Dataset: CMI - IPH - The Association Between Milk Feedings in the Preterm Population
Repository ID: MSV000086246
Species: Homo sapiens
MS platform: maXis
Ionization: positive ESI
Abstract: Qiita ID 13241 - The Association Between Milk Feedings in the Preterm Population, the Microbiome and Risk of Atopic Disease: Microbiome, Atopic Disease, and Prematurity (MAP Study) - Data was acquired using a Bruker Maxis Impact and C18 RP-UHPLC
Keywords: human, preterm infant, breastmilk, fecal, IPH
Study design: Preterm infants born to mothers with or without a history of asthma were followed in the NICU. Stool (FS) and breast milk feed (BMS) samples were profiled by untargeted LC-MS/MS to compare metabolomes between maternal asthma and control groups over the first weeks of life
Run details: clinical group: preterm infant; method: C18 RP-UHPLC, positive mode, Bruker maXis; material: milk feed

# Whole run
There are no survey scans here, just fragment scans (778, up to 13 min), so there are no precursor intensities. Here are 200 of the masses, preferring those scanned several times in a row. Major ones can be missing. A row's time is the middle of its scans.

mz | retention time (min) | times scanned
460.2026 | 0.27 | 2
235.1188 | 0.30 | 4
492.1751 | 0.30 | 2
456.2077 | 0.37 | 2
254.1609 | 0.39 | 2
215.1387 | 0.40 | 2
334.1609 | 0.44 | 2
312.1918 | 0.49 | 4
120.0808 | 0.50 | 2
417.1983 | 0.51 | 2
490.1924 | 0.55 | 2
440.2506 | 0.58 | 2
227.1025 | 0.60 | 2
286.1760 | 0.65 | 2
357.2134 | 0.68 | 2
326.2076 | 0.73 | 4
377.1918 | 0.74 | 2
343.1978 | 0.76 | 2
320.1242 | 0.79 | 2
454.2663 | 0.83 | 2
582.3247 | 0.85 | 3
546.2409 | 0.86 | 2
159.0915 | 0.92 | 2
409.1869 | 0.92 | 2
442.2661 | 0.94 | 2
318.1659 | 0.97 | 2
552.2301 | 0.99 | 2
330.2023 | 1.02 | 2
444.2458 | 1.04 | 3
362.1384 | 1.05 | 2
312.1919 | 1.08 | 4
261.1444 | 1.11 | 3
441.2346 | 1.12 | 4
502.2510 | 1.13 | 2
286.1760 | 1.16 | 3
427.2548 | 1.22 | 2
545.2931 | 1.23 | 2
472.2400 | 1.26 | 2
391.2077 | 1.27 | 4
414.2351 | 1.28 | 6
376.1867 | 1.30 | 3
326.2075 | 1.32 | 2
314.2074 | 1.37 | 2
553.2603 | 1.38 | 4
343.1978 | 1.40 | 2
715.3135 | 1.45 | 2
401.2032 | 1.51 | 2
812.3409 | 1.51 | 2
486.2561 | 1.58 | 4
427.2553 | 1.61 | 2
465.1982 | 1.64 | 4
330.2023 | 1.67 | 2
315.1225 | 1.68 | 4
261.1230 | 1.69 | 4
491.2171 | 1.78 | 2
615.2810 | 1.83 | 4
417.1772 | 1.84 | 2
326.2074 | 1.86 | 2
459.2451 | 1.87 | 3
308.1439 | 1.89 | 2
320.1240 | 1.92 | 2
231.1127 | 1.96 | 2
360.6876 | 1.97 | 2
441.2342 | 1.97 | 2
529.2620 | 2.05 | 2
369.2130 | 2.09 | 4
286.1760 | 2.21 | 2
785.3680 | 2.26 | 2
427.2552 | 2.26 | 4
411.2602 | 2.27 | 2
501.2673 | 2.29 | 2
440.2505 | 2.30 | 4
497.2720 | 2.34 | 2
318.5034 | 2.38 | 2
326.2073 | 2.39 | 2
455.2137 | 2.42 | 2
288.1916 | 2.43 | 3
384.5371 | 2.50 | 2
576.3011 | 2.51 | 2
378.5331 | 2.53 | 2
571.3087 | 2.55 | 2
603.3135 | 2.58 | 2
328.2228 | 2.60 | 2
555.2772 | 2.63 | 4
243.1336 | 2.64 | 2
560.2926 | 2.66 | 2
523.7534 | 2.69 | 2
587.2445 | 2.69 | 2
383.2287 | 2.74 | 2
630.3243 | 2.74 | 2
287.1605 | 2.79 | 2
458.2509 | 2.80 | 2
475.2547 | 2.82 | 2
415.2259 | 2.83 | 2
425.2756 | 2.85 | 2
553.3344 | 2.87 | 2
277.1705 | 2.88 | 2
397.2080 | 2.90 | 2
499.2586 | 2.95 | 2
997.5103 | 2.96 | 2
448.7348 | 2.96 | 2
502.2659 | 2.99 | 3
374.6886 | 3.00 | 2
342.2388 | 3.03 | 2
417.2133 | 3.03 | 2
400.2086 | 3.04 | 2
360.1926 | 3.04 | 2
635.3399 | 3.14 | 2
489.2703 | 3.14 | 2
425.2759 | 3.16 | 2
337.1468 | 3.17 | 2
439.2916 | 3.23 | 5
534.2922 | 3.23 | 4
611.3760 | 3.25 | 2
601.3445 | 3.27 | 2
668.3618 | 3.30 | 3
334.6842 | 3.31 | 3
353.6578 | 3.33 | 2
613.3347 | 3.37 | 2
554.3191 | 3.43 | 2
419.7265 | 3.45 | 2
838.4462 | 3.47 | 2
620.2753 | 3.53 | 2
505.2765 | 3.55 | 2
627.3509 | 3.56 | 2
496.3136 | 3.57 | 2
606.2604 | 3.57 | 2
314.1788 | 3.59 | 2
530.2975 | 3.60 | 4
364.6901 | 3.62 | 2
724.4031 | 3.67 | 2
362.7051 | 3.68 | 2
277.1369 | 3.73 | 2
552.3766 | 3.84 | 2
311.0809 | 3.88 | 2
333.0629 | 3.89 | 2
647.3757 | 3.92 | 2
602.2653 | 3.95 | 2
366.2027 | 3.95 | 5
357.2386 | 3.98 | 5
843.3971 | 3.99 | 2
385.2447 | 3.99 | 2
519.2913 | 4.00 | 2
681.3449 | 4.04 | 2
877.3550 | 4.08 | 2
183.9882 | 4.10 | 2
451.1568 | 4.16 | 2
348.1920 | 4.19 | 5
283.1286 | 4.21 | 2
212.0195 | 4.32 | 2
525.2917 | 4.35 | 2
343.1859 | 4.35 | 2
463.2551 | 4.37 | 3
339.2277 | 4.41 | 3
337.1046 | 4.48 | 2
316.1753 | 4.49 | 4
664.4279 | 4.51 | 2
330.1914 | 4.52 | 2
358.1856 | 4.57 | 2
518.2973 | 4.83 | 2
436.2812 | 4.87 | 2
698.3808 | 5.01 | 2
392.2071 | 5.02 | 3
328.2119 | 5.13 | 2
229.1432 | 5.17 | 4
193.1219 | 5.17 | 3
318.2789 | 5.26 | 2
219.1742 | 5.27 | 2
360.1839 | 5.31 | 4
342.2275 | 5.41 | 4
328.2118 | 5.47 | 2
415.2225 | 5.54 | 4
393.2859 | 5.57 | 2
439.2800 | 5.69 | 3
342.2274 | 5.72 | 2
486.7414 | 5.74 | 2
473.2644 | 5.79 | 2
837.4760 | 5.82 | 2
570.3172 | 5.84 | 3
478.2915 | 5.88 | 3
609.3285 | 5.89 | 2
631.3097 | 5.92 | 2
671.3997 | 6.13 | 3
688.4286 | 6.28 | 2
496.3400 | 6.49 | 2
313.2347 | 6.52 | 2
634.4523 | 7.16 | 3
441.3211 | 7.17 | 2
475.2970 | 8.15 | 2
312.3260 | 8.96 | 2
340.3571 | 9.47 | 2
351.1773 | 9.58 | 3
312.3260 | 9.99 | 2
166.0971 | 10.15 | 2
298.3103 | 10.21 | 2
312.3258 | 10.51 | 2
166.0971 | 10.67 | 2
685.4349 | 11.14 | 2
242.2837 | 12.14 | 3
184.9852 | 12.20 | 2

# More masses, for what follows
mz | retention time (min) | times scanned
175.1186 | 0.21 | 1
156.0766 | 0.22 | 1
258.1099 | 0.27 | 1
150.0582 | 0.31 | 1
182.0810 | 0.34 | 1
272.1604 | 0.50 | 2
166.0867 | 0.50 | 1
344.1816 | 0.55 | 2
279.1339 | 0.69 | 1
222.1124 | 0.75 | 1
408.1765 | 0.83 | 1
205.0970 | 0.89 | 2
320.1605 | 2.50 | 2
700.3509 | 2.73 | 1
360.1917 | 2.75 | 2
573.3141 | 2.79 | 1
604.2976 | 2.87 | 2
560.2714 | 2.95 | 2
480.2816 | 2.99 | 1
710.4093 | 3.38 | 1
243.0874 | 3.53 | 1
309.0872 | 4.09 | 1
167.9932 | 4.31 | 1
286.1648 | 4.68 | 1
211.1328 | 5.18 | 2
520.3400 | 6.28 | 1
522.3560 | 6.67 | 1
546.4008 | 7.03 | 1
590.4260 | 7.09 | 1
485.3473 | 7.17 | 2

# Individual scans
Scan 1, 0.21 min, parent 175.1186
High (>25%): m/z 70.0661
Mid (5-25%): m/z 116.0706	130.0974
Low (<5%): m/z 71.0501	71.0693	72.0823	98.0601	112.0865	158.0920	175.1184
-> [M+H]+ of C6H14N4O2, probably Arginine, NC(N)=NCCCC(N)C(=O)O.
Possible structures for C6H14N4O2 [M+H]+ (probability): 0.85 Arginine, NC(N)=NCCCC(N)C(=O)O; 0.15 other
Peak formulas, by exact mass: 175.1184: C6H15N4O2+ (precursor); 130.0974: C5H12N3O+ (loss of CH3NO); 116.0706: C5H10NO2+ (piece *CCCC(N)C(=O)O); 70.0661: C4H8N+

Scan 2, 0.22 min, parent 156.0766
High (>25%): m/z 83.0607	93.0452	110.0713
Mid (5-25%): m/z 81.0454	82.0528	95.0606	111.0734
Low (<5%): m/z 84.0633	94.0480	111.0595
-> C6H9N3O2, seen as [M+H]+. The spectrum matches histidine, c1ncc(CC(N)C(=O)O)[nH]1 (MSI level 2).
Peak formulas, by exact mass: 110.0713: C5H8N3+ histidine immonium; 95.0606: C5H7N2+ (loss of CH3NO2); 93.0452: C5H5N2+ (loss of CH5NO2); 83.0607: C4H7N2+ (piece *Cc1cnc[nH]1); 81.0454: C4H5N2+ (piece *Cc1cnc[nH]1)

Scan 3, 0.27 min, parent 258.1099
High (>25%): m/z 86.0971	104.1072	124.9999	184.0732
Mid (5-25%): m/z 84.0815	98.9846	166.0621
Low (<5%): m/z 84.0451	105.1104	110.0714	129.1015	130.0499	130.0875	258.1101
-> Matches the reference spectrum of Glycero-3-phosphocholine. Formula C8H20NO6P, ion [M+H]+, structure C[N+](C)(C)CCOP(=O)([O-])OCC(O)CO. (Lipids and lipid-like molecules > Glycerophospholipids).
Peak formulas, by exact mass: 258.1101: C8H21NO6P+ (precursor); 184.0732: C5H15NO4P+ phosphocholine head group; 166.0621: C5H13NO3P+ (piece *P(=O)([O-])OCC[N+](C)(C)C); 124.9999: C2H6O4P+; 104.1072: C5H14NO+ choline; 98.9846: H4O4P+; 86.0971: C5H12N+

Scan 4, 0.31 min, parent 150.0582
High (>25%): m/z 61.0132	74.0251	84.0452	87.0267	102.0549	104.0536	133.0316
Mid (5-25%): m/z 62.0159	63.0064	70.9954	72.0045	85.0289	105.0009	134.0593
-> Methionine, CSCCC(N)C(=O)O; C5H11NO2S, [M+H]+. No standard was run. Likely class: Carboxylic acids and derivatives.
Possible structures for C5H11NO2S [M+H]+ (probability): 0.96 Methionine, CSCCC(N)C(=O)O; 0.04 other
Peak formulas, by exact mass: 133.0316: C5H9O2S+ (loss of NH3); 105.0009: C3H5O2S+ (loss of C2H7N); 104.0536: C4H10NS+ (loss of CH2O2); 102.0549: C4H8NO2+ (loss of CH4S); 87.0267: C4H7S+ (loss of CH5NO2); 85.0289: C4H5O2+; 84.0452: C4H6NO+; 70.9954: C3H3S+

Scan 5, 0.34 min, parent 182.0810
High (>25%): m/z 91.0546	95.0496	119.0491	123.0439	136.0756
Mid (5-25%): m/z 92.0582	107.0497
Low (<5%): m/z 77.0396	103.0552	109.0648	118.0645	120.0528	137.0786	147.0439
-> Neutral formula C9H11NO3 ([M+H]+); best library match Tyrosine, SMILES NC(Cc1ccc(O)cc1)C(=O)O. Class: Organic acids and derivatives / Carboxylic acids and derivatives.
Peak formulas, by exact mass: 147.0439: C9H7O2+ (loss of H2O + NH3); 136.0756: C8H10NO+ tyrosine immonium; 123.0439: C7H7O2+ (loss of C2H5NO); 119.0491: C8H7O+ (loss of CH5NO2); 118.0645: C8H8N+ (loss of CH2O2 + H2O); 109.0648: C7H9O+ (piece *Cc1ccc(O)cc1); 107.0497: C7H7O+ hydroxybenzyl; 95.0496: C6H7O+ (piece *c1ccc(O)cc1); 91.0546: C7H7+ benzyl/tropylium

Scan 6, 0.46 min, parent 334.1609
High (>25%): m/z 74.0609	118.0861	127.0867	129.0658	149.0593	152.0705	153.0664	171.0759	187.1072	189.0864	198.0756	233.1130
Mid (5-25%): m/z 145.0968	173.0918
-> [M+H]+ of C13H23N3O7; a weak lead is Thr-Asp-Val, CC(C)C(NC(=O)C(CC(=O)O)NC(=O)C(N)C(C)O)C(=O)O or something close to it.
Peak formulas, by exact mass: 233.1130: C9H17N2O5+; 198.0756: C9H12NO4+; 189.0864: C7H13N2O4+; 187.1072: C8H15N2O3+; 173.0918: C7H13N2O3+; 171.0759: C7H11N2O3+; 153.0664: C7H9N2O2+; 152.0705: C8H10NO2+; 149.0593: C9H9O2+; 145.0968: C6H13N2O2+; 129.0658: C5H9N2O2+; 127.0867: C6H11N2O+; 118.0861: C5H12NO2+; 74.0609: C3H8NO+

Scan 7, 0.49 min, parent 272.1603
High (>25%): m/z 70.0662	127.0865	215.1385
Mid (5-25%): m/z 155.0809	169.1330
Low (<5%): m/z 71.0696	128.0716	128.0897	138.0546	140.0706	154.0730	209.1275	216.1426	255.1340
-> [M+H]+ of C12H21N3O4; a weak lead is Gly-Pro-Val, CC(C)C(NC(=O)C1CCCN1C(=O)CN)C(=O)O or something close to it. Likely class: Polypeptides.
Peak formulas, by exact mass: 215.1385: C10H19N2O3+ (loss of C2H3NO); 169.1330: C9H17N2O+; 155.0809: C7H11N2O2+; 127.0865: C6H11N2O+

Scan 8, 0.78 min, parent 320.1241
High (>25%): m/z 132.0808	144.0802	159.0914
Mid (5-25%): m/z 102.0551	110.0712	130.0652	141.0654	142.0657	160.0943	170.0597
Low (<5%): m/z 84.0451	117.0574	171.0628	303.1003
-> [M+H]+ of C15H17N3O5; probably Tryptophyl-Aspartate, NC(Cc1c[nH]c2ccccc12)C(=O)NC(CC(=O)O)C(=O)O or a near isomer.
Peak formulas, by exact mass: 170.0597: C11H8NO+; 159.0914: C10H11N2+; 144.0802: C10H10N+; 142.0657: C10H8N+; 141.0654: C6H9N2O2+; 132.0808: C9H10N+; 130.0652: C9H8N+; 110.0712: C5H8N3+; 102.0551: C4H8NO2+; 84.0451: C4H6NO+

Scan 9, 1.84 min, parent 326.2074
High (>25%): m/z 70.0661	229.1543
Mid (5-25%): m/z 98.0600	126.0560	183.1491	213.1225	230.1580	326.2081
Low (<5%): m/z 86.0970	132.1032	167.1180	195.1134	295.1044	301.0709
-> [M+H]+ of C16H27N3O4; a weak lead is Pro-Pro-Ile, CCC(C)C(NC(=O)C1CCCN1C(=O)C1CCCN1)C(=O)O or something close to it. Likely class: Polypeptides. This scan alone may not settle the call.
Possible structures for C16H27N3O4 [M+H]+ (probability): 0.09 Pro-Pro-Ile, CCC(C)C(NC(=O)C1CCCN1C(=O)C1CCCN1)C(=O)O; 0.07 Pro-Pro-Leu, CC(C)CC(NC(=O)C1CCCN1C(=O)C1CCCN1)C(=O)O; 0.84 other
Peak formulas, by exact mass: 326.2081: C16H28N3O4+ (precursor); 229.1543: C11H21N2O3+ (loss of C5H7NO); 213.1225: C10H17N2O3+; 183.1491: C10H19N2O+; 98.0600: C5H8NO+; 70.0661: C4H8N+

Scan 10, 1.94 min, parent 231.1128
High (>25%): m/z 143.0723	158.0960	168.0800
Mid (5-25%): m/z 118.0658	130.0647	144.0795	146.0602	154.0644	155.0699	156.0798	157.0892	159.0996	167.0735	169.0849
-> Putatively Tetrahydroharman-3-carboxylic acid (C13H14N2O2, [M+H]+): CC1NC(C(=O)O)Cc2c1[nH]c1ccccc21.
Peak formulas, by exact mass: 168.0800: C12H10N+ (loss of CH5NO2); 158.0960: C11H12N+ (loss of C2H3NO2); 156.0798: C11H10N+ (loss of C2H5NO2); 154.0644: C11H8N+ (loss of C2H7NO2); 146.0602: C9H8NO+ (loss of C4H7NO); 143.0723: C10H9N+•; 130.0647: C9H8N+ indolylmethyl (quinolinium); 118.0658: C8H8N+

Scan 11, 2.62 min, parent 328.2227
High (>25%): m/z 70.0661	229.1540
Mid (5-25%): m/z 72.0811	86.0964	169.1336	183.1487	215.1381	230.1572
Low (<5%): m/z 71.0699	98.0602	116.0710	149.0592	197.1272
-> [M+H]+ of C16H29N3O4; a weak lead is Diprotin B, CC(C)CC(NC(=O)C1CCCN1C(=O)C(N)C(C)C)C(=O)O or something close to it.
Possible structures for C16H29N3O4 [M+H]+ (probability): 0.30 Diprotin B, CC(C)CC(NC(=O)C1CCCN1C(=O)C(N)C(C)C)C(=O)O; 0.11 CCC(C)C(NC(=O)C1CCCN1C(=O)C(N)C(C)C)C(=O)O; 0.59 other
Peak formulas, by exact mass: 229.1540: C11H21N2O3+ (loss of C5H9NO); 215.1381: C10H19N2O3+; 183.1487: C10H19N2O+; 169.1336: C9H17N2O+; 149.0592: C9H9O2+; 86.0964: C5H12N+; 72.0811: C4H10N+; 70.0661: C4H8N+

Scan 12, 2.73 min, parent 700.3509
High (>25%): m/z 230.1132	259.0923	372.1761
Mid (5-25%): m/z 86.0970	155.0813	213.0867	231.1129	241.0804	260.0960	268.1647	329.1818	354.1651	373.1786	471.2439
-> [M+H]+ of C30H49N7O12; a weak lead is CCC(C)C(NC(=O)C(CCC(=O)O)NC(=O)C(N)CCC(=O)O)C(=O)NC(C(=O)N1CCCC1C(=O)NC(CC(N)=O)C(=O)O)C(C)C or something close to it.
Possible structures for C30H49N7O12 [M+H]+ (probability): 0.33 CCC(C)C(NC(=O)C(CCC(=O)O)NC(=O)C(N)CCC(=O)O)C(=O)NC(C(=O)N1CCCC1C(=O)NC(CC(N)=O)C(=O)O)C(C)C; 0.67 other
Peak formulas, by exact mass: 372.1761: C16H26N3O7+; 354.1651: C16H24N3O6+; 329.1818: C14H25N4O5+; 268.1647: C13H22N3O3+; 259.0923: C10H15N2O6+; 231.1129: C13H15N2O2+; 230.1132: C9H16N3O4+; 213.0867: C9H13N2O4+; 155.0813: C7H11N2O2+; 86.0970: C5H12N+

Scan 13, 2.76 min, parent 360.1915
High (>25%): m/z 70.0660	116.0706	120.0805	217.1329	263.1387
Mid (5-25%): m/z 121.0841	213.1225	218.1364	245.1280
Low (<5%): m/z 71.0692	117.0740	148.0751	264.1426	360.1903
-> [M+H]+ of C19H25N3O4; a weak lead is Pro-Phe-Pro, O=C(NC(Cc1ccccc1)C(=O)N1CCCC1C(=O)O)C1CCCN1 or something close to it. Likely class: Polypeptides.
Peak formulas, by exact mass: 360.1903: C19H26N3O4+ (precursor); 263.1387: C14H19N2O3+ (loss of C5H7NO); 245.1280: C14H17N2O2+; 217.1329: C13H17N2O+; 213.1225: C10H17N2O3+; 120.0805: C8H10N+; 116.0706: C5H10NO2+; 70.0660: C4H8N+

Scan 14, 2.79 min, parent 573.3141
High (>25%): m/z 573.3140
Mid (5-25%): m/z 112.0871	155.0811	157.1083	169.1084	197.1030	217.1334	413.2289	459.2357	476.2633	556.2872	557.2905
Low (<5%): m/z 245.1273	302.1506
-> [M+H]+ of C27H40N8O6; a weak lead is NC(N)=NCCCC(N)C(=O)NCC(=O)N1CCCC1C(=O)NC(Cc1ccccc1)C(=O)N1CCCC1C(=O)O or something close to it.
Possible structures for C27H40N8O6 [M+H]+ (probability): 0.14 NC(N)=NCCCC(N)C(=O)NCC(=O)N1CCCC1C(=O)NC(Cc1ccccc1)C(=O)N1CCCC1C(=O)O; 0.86 other
Peak formulas, by exact mass: 573.3140: C27H41N8O6+ (precursor); 556.2872: C27H38N7O6+ (loss of NH3); 459.2357: C22H31N6O5+; 413.2289: C21H29N6O3+; 302.1506: C16H20N3O3+; 245.1273: C12H15N5O+•; 217.1334: C13H17N2O+; 197.1030: C8H13N4O2+; 169.1084: C7H13N4O+; 157.1083: C6H13N4O+; 155.0811: C7H11N2O2+; 112.0871: C5H10N3+

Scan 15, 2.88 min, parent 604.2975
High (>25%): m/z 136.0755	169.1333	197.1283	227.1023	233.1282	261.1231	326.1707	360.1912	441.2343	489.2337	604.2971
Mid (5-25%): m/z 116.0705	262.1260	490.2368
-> [M+H]+ of C29H41N5O9; probably beta-casochemotide-1, CC(C)C(NC(=O)C1CCCN1C(=O)C(N)Cc1ccc(O)cc1)C(=O)NC(CCC(=O)O)C(=O)N1CCCC1C(=O)O or a near isomer. Likely class: Polypeptides.
Peak formulas, by exact mass: 604.2971: C29H42N5O9+ (precursor); 489.2337: C24H33N4O7+; 441.2343: C20H33N4O7+; 360.1912: C19H26N3O4+; 326.1707: C15H24N3O5+; 261.1231: C14H17N2O3+; 233.1282: C13H17N2O2+; 227.1023: C10H15N2O4+; 197.1283: C10H17N2O2+; 169.1333: C9H17N2O+; 136.0755: C8H10NO+; 116.0705: C5H10NO2+

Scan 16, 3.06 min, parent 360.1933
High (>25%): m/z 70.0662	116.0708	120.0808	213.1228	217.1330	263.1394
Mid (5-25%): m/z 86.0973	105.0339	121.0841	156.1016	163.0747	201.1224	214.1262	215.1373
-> [M+H]+ of C19H25N3O4; probably Phe-Pro-Pro, NC(Cc1ccccc1)C(=O)N1CCCC1C(=O)N1CCCC1C(=O)O or a near isomer.
Peak formulas, by exact mass: 263.1394: C14H19N2O3+ (loss of C5H7NO); 217.1330: C13H17N2O+; 213.1228: C10H17N2O3+; 201.1224: C9H17N2O3+; 163.0747: C10H11O2+; 156.1016: C8H14NO2+; 120.0808: C8H10N+; 116.0708: C5H10NO2+; 105.0339: C7H5O+; 86.0973: C5H12N+

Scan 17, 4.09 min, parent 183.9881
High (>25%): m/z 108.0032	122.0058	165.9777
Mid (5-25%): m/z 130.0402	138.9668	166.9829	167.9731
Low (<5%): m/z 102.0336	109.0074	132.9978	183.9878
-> Tentatively 2-hydroxysulfanyl-1,3-benzothiazole, OSc1nc2ccccc2s1 (C7H5NOS2, [M+H]+).
Possible structures for C7H5NOS2 [M+H]+ (probability): 0.60 2-hydroxysulfanyl-1,3-benzothiazole, OSc1nc2ccccc2s1; 0.40 other
Peak formulas, by exact mass: 183.9878: C7H6NOS2+ (precursor); 165.9777: C7H4NS2+ (loss of H2O); 122.0058: C6H4NS+ (loss of CH2OS); 108.0032: C6H4S+•; 102.0336: C7H4N+ (loss of H2OS2)

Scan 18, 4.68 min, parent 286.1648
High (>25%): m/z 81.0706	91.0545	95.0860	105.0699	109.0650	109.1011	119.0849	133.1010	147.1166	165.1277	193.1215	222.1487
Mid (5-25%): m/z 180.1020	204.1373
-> Tentatively the lipid FA 12:2;O2 amide of glycine (C14H23NO5, [M+H]+).
Peak formulas, by exact mass: 222.1487: C13H20NO2+ (loss of CH2O2 + H2O); 204.1373: C13H18NO+; 193.1215: C12H17O2+ (loss of C2H7NO3); 180.1020: C10H14NO2+; 165.1277: C11H17O+; 147.1166: C11H15+; 133.1010: C10H13+; 119.0849: C9H11+; 109.1011: C8H13+; 109.0650: C7H9O+; 105.0699: C8H9+; 95.0860: C7H11+; 91.0545: C7H7+; 81.0706: C6H9+

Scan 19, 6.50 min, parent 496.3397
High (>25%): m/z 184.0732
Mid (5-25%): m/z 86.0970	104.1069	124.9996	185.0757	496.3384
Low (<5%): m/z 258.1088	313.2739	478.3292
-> LPC 16:0, C24H50NO7P, [M+H]+; lysophosphatidylcholine by its class-specific fragments.
Peak formulas, by exact mass: 496.3384: C24H51NO7P+ (precursor); 184.0732: C5H15NO4P+; 124.9996: C2H6O4P+; 104.1069: C5H14NO+; 86.0970: C5H12N+

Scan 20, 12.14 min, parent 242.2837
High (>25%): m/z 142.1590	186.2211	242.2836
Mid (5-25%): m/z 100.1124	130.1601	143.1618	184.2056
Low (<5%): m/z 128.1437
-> Tetrabutylammonium, CCCC[N+](CCCC)(CCCC)CCCC; C16H36N, [M]+. No standard was run. Likely class: Organonitrogen compounds.
Possible structures for C16H36N [M]+ (probability): 0.97 Tetrabutylammonium, CCCC[N+](CCCC)(CCCC)CCCC; 0.03 other
Peak formulas, by exact mass: 242.2836: C16H36N+ (precursor); 186.2211: C12H28N+ (loss of C4H8); 184.2056: C12H26N+ (loss of C4H10); 142.1590: C9H20N+; 100.1124: C6H14N+

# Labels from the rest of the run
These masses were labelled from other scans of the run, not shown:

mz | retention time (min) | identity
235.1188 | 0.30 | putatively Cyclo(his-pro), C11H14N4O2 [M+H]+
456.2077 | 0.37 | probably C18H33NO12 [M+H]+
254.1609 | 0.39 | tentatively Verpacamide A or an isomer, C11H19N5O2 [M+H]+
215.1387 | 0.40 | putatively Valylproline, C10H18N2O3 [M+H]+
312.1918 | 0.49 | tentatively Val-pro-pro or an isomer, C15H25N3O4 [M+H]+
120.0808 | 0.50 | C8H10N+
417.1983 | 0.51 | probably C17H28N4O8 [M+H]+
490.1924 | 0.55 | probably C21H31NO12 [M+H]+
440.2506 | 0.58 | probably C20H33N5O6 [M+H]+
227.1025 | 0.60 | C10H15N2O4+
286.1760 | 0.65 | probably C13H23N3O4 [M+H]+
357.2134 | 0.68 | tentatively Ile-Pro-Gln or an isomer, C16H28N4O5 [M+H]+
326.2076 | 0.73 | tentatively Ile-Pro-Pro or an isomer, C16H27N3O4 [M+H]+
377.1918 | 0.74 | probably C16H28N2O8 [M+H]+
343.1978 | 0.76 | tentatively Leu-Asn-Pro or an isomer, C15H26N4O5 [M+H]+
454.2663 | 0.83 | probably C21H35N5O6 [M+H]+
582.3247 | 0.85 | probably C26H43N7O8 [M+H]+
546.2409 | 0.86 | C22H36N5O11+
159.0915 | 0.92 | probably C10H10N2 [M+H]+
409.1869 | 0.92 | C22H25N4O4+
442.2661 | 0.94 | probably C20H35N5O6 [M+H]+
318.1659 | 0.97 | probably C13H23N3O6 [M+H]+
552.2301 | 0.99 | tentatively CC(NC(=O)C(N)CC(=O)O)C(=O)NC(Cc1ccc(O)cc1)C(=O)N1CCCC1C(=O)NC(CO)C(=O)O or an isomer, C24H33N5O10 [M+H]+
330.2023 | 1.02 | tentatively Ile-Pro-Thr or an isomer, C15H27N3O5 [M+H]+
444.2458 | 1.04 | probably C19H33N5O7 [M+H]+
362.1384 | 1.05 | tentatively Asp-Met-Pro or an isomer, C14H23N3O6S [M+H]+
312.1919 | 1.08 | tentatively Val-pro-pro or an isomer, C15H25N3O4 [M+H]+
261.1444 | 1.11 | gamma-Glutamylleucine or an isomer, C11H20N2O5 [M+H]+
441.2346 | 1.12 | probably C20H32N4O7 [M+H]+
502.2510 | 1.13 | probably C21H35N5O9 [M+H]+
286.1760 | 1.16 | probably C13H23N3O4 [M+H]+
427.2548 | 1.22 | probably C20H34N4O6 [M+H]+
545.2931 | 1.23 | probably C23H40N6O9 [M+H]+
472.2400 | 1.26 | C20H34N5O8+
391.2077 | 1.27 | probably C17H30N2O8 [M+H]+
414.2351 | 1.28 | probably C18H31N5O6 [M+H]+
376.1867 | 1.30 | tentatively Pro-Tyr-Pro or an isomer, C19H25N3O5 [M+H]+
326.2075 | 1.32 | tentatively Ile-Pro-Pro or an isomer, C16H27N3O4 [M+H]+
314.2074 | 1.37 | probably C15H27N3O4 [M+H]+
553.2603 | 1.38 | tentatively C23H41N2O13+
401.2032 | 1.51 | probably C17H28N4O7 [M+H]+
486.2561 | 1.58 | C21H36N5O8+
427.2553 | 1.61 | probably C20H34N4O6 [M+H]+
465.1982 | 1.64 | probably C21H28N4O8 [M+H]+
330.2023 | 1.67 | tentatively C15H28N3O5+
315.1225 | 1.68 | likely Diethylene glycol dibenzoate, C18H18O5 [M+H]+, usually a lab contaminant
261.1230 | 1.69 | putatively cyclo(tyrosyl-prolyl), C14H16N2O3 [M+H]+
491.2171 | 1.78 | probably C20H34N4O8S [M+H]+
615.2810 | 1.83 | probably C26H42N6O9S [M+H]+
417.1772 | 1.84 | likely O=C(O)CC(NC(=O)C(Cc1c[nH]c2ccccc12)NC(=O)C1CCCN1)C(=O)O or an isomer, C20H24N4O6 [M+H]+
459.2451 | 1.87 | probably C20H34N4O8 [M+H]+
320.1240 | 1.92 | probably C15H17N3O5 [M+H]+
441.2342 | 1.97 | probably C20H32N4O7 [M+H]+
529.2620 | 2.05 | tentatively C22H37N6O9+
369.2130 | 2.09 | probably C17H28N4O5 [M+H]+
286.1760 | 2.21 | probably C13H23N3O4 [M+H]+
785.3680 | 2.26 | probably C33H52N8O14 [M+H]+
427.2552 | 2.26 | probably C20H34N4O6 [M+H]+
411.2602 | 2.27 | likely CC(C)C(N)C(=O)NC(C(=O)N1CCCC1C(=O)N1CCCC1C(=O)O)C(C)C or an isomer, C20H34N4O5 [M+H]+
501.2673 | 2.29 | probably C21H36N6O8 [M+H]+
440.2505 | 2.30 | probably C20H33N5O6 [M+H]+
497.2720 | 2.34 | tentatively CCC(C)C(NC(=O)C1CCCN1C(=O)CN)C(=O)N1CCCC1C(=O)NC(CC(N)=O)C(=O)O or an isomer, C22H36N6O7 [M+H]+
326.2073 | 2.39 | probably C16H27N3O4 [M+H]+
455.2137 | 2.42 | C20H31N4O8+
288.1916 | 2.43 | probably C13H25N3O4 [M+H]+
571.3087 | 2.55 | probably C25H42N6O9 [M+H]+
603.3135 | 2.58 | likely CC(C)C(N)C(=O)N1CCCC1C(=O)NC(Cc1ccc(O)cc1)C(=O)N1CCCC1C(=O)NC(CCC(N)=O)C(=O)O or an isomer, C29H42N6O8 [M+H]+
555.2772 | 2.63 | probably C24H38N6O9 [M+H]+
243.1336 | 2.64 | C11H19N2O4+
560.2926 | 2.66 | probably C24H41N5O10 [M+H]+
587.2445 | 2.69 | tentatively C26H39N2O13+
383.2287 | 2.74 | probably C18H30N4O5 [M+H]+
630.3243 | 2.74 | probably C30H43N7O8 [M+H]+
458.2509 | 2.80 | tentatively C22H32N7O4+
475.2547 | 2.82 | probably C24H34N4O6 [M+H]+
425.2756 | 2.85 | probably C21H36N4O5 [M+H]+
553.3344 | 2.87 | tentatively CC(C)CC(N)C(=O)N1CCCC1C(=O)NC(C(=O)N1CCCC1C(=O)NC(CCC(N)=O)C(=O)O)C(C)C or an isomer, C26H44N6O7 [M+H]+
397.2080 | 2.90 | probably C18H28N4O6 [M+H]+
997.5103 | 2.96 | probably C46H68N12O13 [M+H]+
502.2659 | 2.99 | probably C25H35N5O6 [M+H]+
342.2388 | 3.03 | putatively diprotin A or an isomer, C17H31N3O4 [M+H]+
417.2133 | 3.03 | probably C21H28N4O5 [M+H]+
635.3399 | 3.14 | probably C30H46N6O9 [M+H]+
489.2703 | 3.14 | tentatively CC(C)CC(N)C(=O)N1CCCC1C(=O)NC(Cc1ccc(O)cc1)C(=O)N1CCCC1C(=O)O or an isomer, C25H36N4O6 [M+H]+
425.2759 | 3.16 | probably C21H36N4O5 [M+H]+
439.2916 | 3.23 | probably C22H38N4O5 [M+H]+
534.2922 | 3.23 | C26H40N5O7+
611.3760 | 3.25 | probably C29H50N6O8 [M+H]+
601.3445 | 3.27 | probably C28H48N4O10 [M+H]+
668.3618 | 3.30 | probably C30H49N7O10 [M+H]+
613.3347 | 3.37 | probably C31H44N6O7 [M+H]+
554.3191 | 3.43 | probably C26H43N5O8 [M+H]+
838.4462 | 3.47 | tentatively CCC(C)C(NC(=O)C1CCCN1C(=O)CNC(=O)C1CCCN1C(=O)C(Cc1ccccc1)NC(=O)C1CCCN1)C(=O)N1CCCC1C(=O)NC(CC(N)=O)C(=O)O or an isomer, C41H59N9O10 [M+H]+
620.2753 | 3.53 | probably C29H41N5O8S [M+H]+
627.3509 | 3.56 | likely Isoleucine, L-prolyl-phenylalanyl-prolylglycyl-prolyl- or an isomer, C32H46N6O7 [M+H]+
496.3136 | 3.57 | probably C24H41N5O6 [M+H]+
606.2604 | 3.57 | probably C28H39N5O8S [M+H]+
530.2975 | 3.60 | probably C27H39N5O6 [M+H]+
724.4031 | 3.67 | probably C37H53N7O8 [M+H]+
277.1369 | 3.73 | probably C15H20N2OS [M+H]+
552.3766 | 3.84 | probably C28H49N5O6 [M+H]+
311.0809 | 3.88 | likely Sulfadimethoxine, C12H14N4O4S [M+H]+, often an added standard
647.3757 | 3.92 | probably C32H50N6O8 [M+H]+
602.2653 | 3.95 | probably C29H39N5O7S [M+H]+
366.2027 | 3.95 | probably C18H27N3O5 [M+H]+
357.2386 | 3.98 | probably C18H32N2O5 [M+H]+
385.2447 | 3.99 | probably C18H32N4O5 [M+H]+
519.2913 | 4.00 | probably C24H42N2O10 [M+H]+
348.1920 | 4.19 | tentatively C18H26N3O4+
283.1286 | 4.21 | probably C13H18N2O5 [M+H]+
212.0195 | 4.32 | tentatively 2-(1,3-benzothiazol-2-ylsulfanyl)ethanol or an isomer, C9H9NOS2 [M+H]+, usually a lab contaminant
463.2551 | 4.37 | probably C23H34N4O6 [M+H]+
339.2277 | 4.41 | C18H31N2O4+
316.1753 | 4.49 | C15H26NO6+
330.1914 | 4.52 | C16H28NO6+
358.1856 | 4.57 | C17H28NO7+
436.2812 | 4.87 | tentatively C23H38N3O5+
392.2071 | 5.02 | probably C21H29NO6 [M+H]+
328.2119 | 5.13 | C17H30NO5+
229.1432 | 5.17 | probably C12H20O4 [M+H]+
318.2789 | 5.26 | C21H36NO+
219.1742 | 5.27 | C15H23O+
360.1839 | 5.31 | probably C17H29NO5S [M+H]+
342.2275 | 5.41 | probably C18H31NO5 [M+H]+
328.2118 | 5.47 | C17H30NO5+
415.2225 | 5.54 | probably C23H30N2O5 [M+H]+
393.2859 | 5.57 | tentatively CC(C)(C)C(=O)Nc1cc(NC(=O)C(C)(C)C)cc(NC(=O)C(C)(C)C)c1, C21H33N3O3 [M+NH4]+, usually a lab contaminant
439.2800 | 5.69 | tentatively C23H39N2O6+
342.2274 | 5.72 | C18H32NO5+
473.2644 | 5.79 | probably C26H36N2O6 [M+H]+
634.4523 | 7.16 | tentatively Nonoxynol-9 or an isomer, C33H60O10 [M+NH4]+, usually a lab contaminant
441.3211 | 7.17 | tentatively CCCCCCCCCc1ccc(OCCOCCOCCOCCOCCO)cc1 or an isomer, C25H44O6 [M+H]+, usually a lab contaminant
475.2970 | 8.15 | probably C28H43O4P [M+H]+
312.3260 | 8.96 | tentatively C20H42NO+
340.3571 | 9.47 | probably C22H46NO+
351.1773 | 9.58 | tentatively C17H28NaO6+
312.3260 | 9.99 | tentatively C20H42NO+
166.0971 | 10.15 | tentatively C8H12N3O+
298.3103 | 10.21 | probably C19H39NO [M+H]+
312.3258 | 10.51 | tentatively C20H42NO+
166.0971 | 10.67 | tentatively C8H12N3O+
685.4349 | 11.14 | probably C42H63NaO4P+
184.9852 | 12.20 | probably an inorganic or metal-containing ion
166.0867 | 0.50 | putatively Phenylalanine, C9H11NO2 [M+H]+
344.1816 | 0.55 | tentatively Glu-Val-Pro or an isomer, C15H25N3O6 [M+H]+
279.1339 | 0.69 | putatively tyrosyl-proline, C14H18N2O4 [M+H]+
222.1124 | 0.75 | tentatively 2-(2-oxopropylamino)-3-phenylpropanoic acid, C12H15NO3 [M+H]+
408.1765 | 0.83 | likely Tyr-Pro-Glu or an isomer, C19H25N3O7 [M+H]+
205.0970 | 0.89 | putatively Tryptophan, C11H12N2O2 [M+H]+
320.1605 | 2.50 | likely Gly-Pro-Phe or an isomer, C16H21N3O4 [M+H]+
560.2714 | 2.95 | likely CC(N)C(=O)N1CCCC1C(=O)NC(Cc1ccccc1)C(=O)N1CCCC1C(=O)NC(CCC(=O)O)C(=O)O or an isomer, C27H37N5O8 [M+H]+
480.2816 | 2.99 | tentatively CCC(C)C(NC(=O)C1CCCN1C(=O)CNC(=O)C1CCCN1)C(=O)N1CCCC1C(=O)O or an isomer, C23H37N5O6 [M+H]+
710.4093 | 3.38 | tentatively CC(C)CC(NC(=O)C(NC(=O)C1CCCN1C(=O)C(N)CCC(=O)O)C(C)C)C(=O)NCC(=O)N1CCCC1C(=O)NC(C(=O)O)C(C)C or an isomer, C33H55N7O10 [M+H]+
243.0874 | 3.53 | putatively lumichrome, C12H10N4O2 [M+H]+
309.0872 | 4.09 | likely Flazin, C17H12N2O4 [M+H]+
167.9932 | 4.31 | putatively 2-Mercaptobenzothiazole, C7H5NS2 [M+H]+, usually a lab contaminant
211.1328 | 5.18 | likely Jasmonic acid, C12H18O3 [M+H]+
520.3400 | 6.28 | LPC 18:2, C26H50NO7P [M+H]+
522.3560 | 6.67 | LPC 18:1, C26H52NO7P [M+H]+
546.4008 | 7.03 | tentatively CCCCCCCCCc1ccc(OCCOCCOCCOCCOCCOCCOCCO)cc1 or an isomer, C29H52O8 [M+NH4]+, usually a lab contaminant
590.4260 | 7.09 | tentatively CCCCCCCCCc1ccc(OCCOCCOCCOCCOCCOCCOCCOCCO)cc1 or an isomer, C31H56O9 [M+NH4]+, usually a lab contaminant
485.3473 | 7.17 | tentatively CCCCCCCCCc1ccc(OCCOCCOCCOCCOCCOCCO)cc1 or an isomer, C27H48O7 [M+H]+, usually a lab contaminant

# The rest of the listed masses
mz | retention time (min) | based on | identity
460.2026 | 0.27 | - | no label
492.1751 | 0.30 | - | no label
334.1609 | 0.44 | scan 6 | tentatively Thr-Asp-Val or an isomer, C13H23N3O7 [M+H]+
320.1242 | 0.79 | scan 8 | likely Tryptophyl-Aspartate or an isomer, C15H17N3O5 [M+H]+
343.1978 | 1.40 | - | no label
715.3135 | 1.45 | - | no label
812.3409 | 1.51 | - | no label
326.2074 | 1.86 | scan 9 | tentatively Pro-Pro-Ile or an isomer, C16H27N3O4 [M+H]+
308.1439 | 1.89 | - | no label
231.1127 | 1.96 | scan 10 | putatively Tetrahydroharman-3-carboxylic acid, C13H14N2O2 [M+H]+
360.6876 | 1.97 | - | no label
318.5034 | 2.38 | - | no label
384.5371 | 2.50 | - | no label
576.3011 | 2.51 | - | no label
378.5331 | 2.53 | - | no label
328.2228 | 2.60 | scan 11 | tentatively Diprotin B or an isomer, C16H29N3O4 [M+H]+
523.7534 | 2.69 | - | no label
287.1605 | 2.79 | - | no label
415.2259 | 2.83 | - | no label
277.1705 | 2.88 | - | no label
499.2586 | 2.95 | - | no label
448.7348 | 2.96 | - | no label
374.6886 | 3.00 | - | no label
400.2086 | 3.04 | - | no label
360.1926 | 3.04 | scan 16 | likely Phe-Pro-Pro or an isomer, C19H25N3O4 [M+H]+
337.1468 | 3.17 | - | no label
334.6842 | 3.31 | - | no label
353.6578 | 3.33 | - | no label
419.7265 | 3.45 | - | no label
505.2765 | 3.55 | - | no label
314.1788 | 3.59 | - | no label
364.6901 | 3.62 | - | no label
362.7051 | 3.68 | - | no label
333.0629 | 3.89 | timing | probably [M+Na]+ of the molecule that gives 311.0809 (likely Sulfadimethoxine), often an added standard
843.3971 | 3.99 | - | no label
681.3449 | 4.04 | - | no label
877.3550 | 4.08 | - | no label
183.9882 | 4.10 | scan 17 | tentatively 2-hydroxysulfanyl-1,3-benzothiazole, C7H5NOS2 [M+H]+, usually a lab contaminant
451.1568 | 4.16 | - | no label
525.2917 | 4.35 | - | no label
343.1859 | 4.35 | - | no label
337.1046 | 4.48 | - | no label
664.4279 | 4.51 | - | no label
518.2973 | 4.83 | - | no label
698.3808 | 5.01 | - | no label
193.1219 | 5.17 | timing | probably [M+H-H2O]+ of the molecule that gives 211.1328 (likely Jasmonic acid)
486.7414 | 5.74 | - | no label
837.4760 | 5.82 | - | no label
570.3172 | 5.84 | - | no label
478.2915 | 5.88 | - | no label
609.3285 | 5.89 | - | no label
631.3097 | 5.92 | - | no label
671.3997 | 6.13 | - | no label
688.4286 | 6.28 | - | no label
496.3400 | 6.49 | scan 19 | LPC 16:0, C24H50NO7P [M+H]+
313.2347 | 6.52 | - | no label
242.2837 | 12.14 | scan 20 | Tetrabutylammonium, C16H36N [M]+, usually a lab contaminant
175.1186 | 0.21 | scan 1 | likely Arginine, C6H14N4O2 [M+H]+
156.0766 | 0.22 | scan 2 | putatively histidine, C6H9N3O2 [M+H]+
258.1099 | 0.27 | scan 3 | putatively Glycero-3-phosphocholine, C8H20NO6P [M+H]+
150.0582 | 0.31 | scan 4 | Methionine, C5H11NO2S [M+H]+
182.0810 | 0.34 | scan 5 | putatively Tyrosine, C9H11NO3 [M+H]+
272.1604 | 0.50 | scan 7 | tentatively Gly-Pro-Val or an isomer, C12H21N3O4 [M+H]+
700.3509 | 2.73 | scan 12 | tentatively CCC(C)C(NC(=O)C(CCC(=O)O)NC(=O)C(N)CCC(=O)O)C(=O)NC(C(=O)N1CCCC1C(=O)NC(CC(N)=O)C(=O)O)C(C)C or an isomer, C30H49N7O12 [M+H]+
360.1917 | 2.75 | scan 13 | tentatively Pro-Phe-Pro or an isomer, C19H25N3O4 [M+H]+
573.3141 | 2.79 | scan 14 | tentatively NC(N)=NCCCC(N)C(=O)NCC(=O)N1CCCC1C(=O)NC(Cc1ccccc1)C(=O)N1CCCC1C(=O)O or an isomer, C27H40N8O6 [M+H]+
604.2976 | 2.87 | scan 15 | likely beta-casochemotide-1 or an isomer, C29H41N5O9 [M+H]+
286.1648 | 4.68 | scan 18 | tentatively FA 12:2;O2 amide of glycine, C14H23NO5 [M+H]+

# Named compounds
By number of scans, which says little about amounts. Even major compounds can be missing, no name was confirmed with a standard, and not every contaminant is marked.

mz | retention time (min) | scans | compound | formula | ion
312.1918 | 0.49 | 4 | tentatively Val-pro-pro or an isomer | C15H25N3O4 | [M+H]+
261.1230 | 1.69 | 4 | putatively cyclo(tyrosyl-prolyl) | C14H16N2O3 | [M+H]+
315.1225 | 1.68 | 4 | likely Diethylene glycol dibenzoate, usually a lab contaminant | C18H18O5 | [M+H]+
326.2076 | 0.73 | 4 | tentatively Ile-Pro-Pro or an isomer | C16H27N3O4 | [M+H]+
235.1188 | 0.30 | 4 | putatively Cyclo(his-pro) | C11H14N4O2 | [M+H]+
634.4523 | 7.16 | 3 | tentatively Nonoxynol-9 or an isomer, usually a lab contaminant | C33H60O10 | [M+NH4]+
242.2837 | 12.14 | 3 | Tetrabutylammonium, usually a lab contaminant | C16H36N | [M]+
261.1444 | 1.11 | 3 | gamma-Glutamylleucine or an isomer | C11H20N2O5 | [M+H]+
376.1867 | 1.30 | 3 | tentatively Pro-Tyr-Pro or an isomer | C19H25N3O5 | [M+H]+
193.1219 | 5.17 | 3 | likely Jasmonic acid | C12H18O3 | probably [M+H-H2O]+
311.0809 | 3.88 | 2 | likely Sulfadimethoxine, often an added standard | C12H14N4O4S | [M+H]+
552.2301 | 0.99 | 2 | tentatively CC(NC(=O)C(N)CC(=O)O)C(=O)NC(Cc1ccc(O)cc1)C(=O)N1CCCC1C(=O)NC(CO)C(=O)O or an isomer | C24H33N5O10 | [M+H]+
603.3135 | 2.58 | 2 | likely CC(C)C(N)C(=O)N1CCCC1C(=O)NC(Cc1ccc(O)cc1)C(=O)N1CCCC1C(=O)NC(CCC(N)=O)C(=O)O or an isomer | C29H42N6O8 | [M+H]+
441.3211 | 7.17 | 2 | tentatively CCCCCCCCCc1ccc(OCCOCCOCCOCCOCCO)cc1 or an isomer, usually a lab contaminant | C25H44O6 | [M+H]+
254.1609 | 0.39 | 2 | tentatively Verpacamide A or an isomer | C11H19N5O2 | [M+H]+
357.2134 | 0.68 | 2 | tentatively Ile-Pro-Gln or an isomer | C16H28N4O5 | [M+H]+
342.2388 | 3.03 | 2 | putatively diprotin A or an isomer | C17H31N3O4 | [M+H]+
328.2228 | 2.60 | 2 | tentatively Diprotin B or an isomer | C16H29N3O4 | [M+H]+
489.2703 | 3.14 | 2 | tentatively CC(C)CC(N)C(=O)N1CCCC1C(=O)NC(Cc1ccc(O)cc1)C(=O)N1CCCC1C(=O)O or an isomer | C25H36N4O6 | [M+H]+
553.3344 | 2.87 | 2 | tentatively CC(C)CC(N)C(=O)N1CCCC1C(=O)NC(C(=O)N1CCCC1C(=O)NC(CCC(N)=O)C(=O)O)C(C)C or an isomer | C26H44N6O7 | [M+H]+
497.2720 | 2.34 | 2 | tentatively CCC(C)C(NC(=O)C1CCCN1C(=O)CN)C(=O)N1CCCC1C(=O)NC(CC(N)=O)C(=O)O or an isomer | C22H36N6O7 | [M+H]+
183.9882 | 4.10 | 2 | tentatively 2-hydroxysulfanyl-1,3-benzothiazole, usually a lab contaminant | C7H5NOS2 | [M+H]+
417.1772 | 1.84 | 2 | likely O=C(O)CC(NC(=O)C(Cc1c[nH]c2ccccc12)NC(=O)C1CCCN1)C(=O)O or an isomer | C20H24N4O6 | [M+H]+
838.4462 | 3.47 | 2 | tentatively CCC(C)C(NC(=O)C1CCCN1C(=O)CNC(=O)C1CCCN1C(=O)C(Cc1ccccc1)NC(=O)C1CCCN1)C(=O)N1CCCC1C(=O)NC(CC(N)=O)C(=O)O or an isomer | C41H59N9O10 | [M+H]+
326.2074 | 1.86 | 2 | tentatively Pro-Pro-Ile or an isomer | C16H27N3O4 | [M+H]+
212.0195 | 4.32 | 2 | tentatively 2-(1,3-benzothiazol-2-ylsulfanyl)ethanol or an isomer, usually a lab contaminant | C9H9NOS2 | [M+H]+
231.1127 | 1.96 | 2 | putatively Tetrahydroharman-3-carboxylic acid | C13H14N2O2 | [M+H]+
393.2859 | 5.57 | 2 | tentatively CC(C)(C)C(=O)Nc1cc(NC(=O)C(C)(C)C)cc(NC(=O)C(C)(C)C)c1, usually a lab contaminant | C21H33N3O3 | [M+NH4]+
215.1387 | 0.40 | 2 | putatively Valylproline | C10H18N2O3 | [M+H]+
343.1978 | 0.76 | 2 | tentatively Leu-Asn-Pro or an isomer | C15H26N4O5 | [M+H]+
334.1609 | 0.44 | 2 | tentatively Thr-Asp-Val or an isomer | C13H23N3O7 | [M+H]+
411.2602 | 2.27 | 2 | likely CC(C)C(N)C(=O)NC(C(=O)N1CCCC1C(=O)N1CCCC1C(=O)O)C(C)C or an isomer | C20H34N4O5 | [M+H]+
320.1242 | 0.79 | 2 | likely Tryptophyl-Aspartate or an isomer | C15H17N3O5 | [M+H]+
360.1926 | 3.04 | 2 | likely Phe-Pro-Pro or an isomer | C19H25N3O4 | [M+H]+
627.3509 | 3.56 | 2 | likely Isoleucine, L-prolyl-phenylalanyl-prolylglycyl-prolyl- or an isomer | C32H46N6O7 | [M+H]+
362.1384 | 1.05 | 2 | tentatively Asp-Met-Pro or an isomer | C14H23N3O6S | [M+H]+
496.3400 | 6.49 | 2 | LPC 16:0 | C24H50NO7P | [M+H]+
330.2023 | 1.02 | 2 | tentatively Ile-Pro-Thr or an isomer | C15H27N3O5 | [M+H]+
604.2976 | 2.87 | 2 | likely beta-casochemotide-1 or an isomer | C29H41N5O9 | [M+H]+
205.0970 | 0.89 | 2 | putatively Tryptophan | C11H12N2O2 | [M+H]+
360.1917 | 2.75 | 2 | tentatively Pro-Phe-Pro or an isomer | C19H25N3O4 | [M+H]+
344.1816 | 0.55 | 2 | tentatively Glu-Val-Pro or an isomer | C15H25N3O6 | [M+H]+
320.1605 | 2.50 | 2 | likely Gly-Pro-Phe or an isomer | C16H21N3O4 | [M+H]+
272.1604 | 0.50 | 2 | tentatively Gly-Pro-Val or an isomer | C12H21N3O4 | [M+H]+
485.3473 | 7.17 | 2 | tentatively CCCCCCCCCc1ccc(OCCOCCOCCOCCOCCOCCO)cc1 or an isomer, usually a lab contaminant | C27H48O7 | [M+H]+
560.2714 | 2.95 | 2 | likely CC(N)C(=O)N1CCCC1C(=O)NC(Cc1ccccc1)C(=O)N1CCCC1C(=O)NC(CCC(=O)O)C(=O)O or an isomer | C27H37N5O8 | [M+H]+
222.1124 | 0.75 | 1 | tentatively 2-(2-oxopropylamino)-3-phenylpropanoic acid | C12H15NO3 | [M+H]+
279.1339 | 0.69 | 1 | putatively tyrosyl-proline | C14H18N2O4 | [M+H]+
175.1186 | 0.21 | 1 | likely Arginine | C6H14N4O2 | [M+H]+
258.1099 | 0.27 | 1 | putatively Glycero-3-phosphocholine | C8H20NO6P | [M+H]+
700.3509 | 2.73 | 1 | tentatively CCC(C)C(NC(=O)C(CCC(=O)O)NC(=O)C(N)CCC(=O)O)C(=O)NC(C(=O)N1CCCC1C(=O)NC(CC(N)=O)C(=O)O)C(C)C or an isomer | C30H49N7O12 | [M+H]+
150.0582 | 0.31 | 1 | Methionine | C5H11NO2S | [M+H]+
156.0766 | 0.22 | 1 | putatively histidine | C6H9N3O2 | [M+H]+
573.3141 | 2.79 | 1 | tentatively NC(N)=NCCCC(N)C(=O)NCC(=O)N1CCCC1C(=O)NC(Cc1ccccc1)C(=O)N1CCCC1C(=O)O or an isomer | C27H40N8O6 | [M+H]+
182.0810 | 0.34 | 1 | putatively Tyrosine | C9H11NO3 | [M+H]+
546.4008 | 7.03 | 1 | tentatively CCCCCCCCCc1ccc(OCCOCCOCCOCCOCCOCCOCCO)cc1 or an isomer, usually a lab contaminant | C29H52O8 | [M+NH4]+
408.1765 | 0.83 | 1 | likely Tyr-Pro-Glu or an isomer | C19H25N3O7 | [M+H]+
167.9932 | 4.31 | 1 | putatively 2-Mercaptobenzothiazole, usually a lab contaminant | C7H5NS2 | [M+H]+
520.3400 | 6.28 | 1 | LPC 18:2 | C26H50NO7P | [M+H]+
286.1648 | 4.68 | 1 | tentatively FA 12:2;O2 amide of glycine | C14H23NO5 | [M+H]+
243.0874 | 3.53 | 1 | putatively lumichrome | C12H10N4O2 | [M+H]+
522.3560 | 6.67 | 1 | LPC 18:1 | C26H52NO7P | [M+H]+
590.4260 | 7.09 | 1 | tentatively CCCCCCCCCc1ccc(OCCOCCOCCOCCOCCOCCOCCOCCO)cc1 or an isomer, usually a lab contaminant | C31H56O9 | [M+NH4]+
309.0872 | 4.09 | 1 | likely Flazin | C17H12N2O4 | [M+H]+
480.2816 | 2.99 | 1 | tentatively CCC(C)C(NC(=O)C1CCCN1C(=O)CNC(=O)C1CCCN1)C(=O)N1CCCC1C(=O)O or an isomer | C23H37N5O6 | [M+H]+
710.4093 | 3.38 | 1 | tentatively CC(C)CC(NC(=O)C(NC(=O)C1CCCN1C(=O)C(N)CCC(=O)O)C(C)C)C(=O)NCC(=O)N1CCCC1C(=O)NC(C(=O)O)C(C)C or an isomer | C33H55N7O10 | [M+H]+
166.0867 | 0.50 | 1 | putatively Phenylalanine | C9H11NO2 | [M+H]+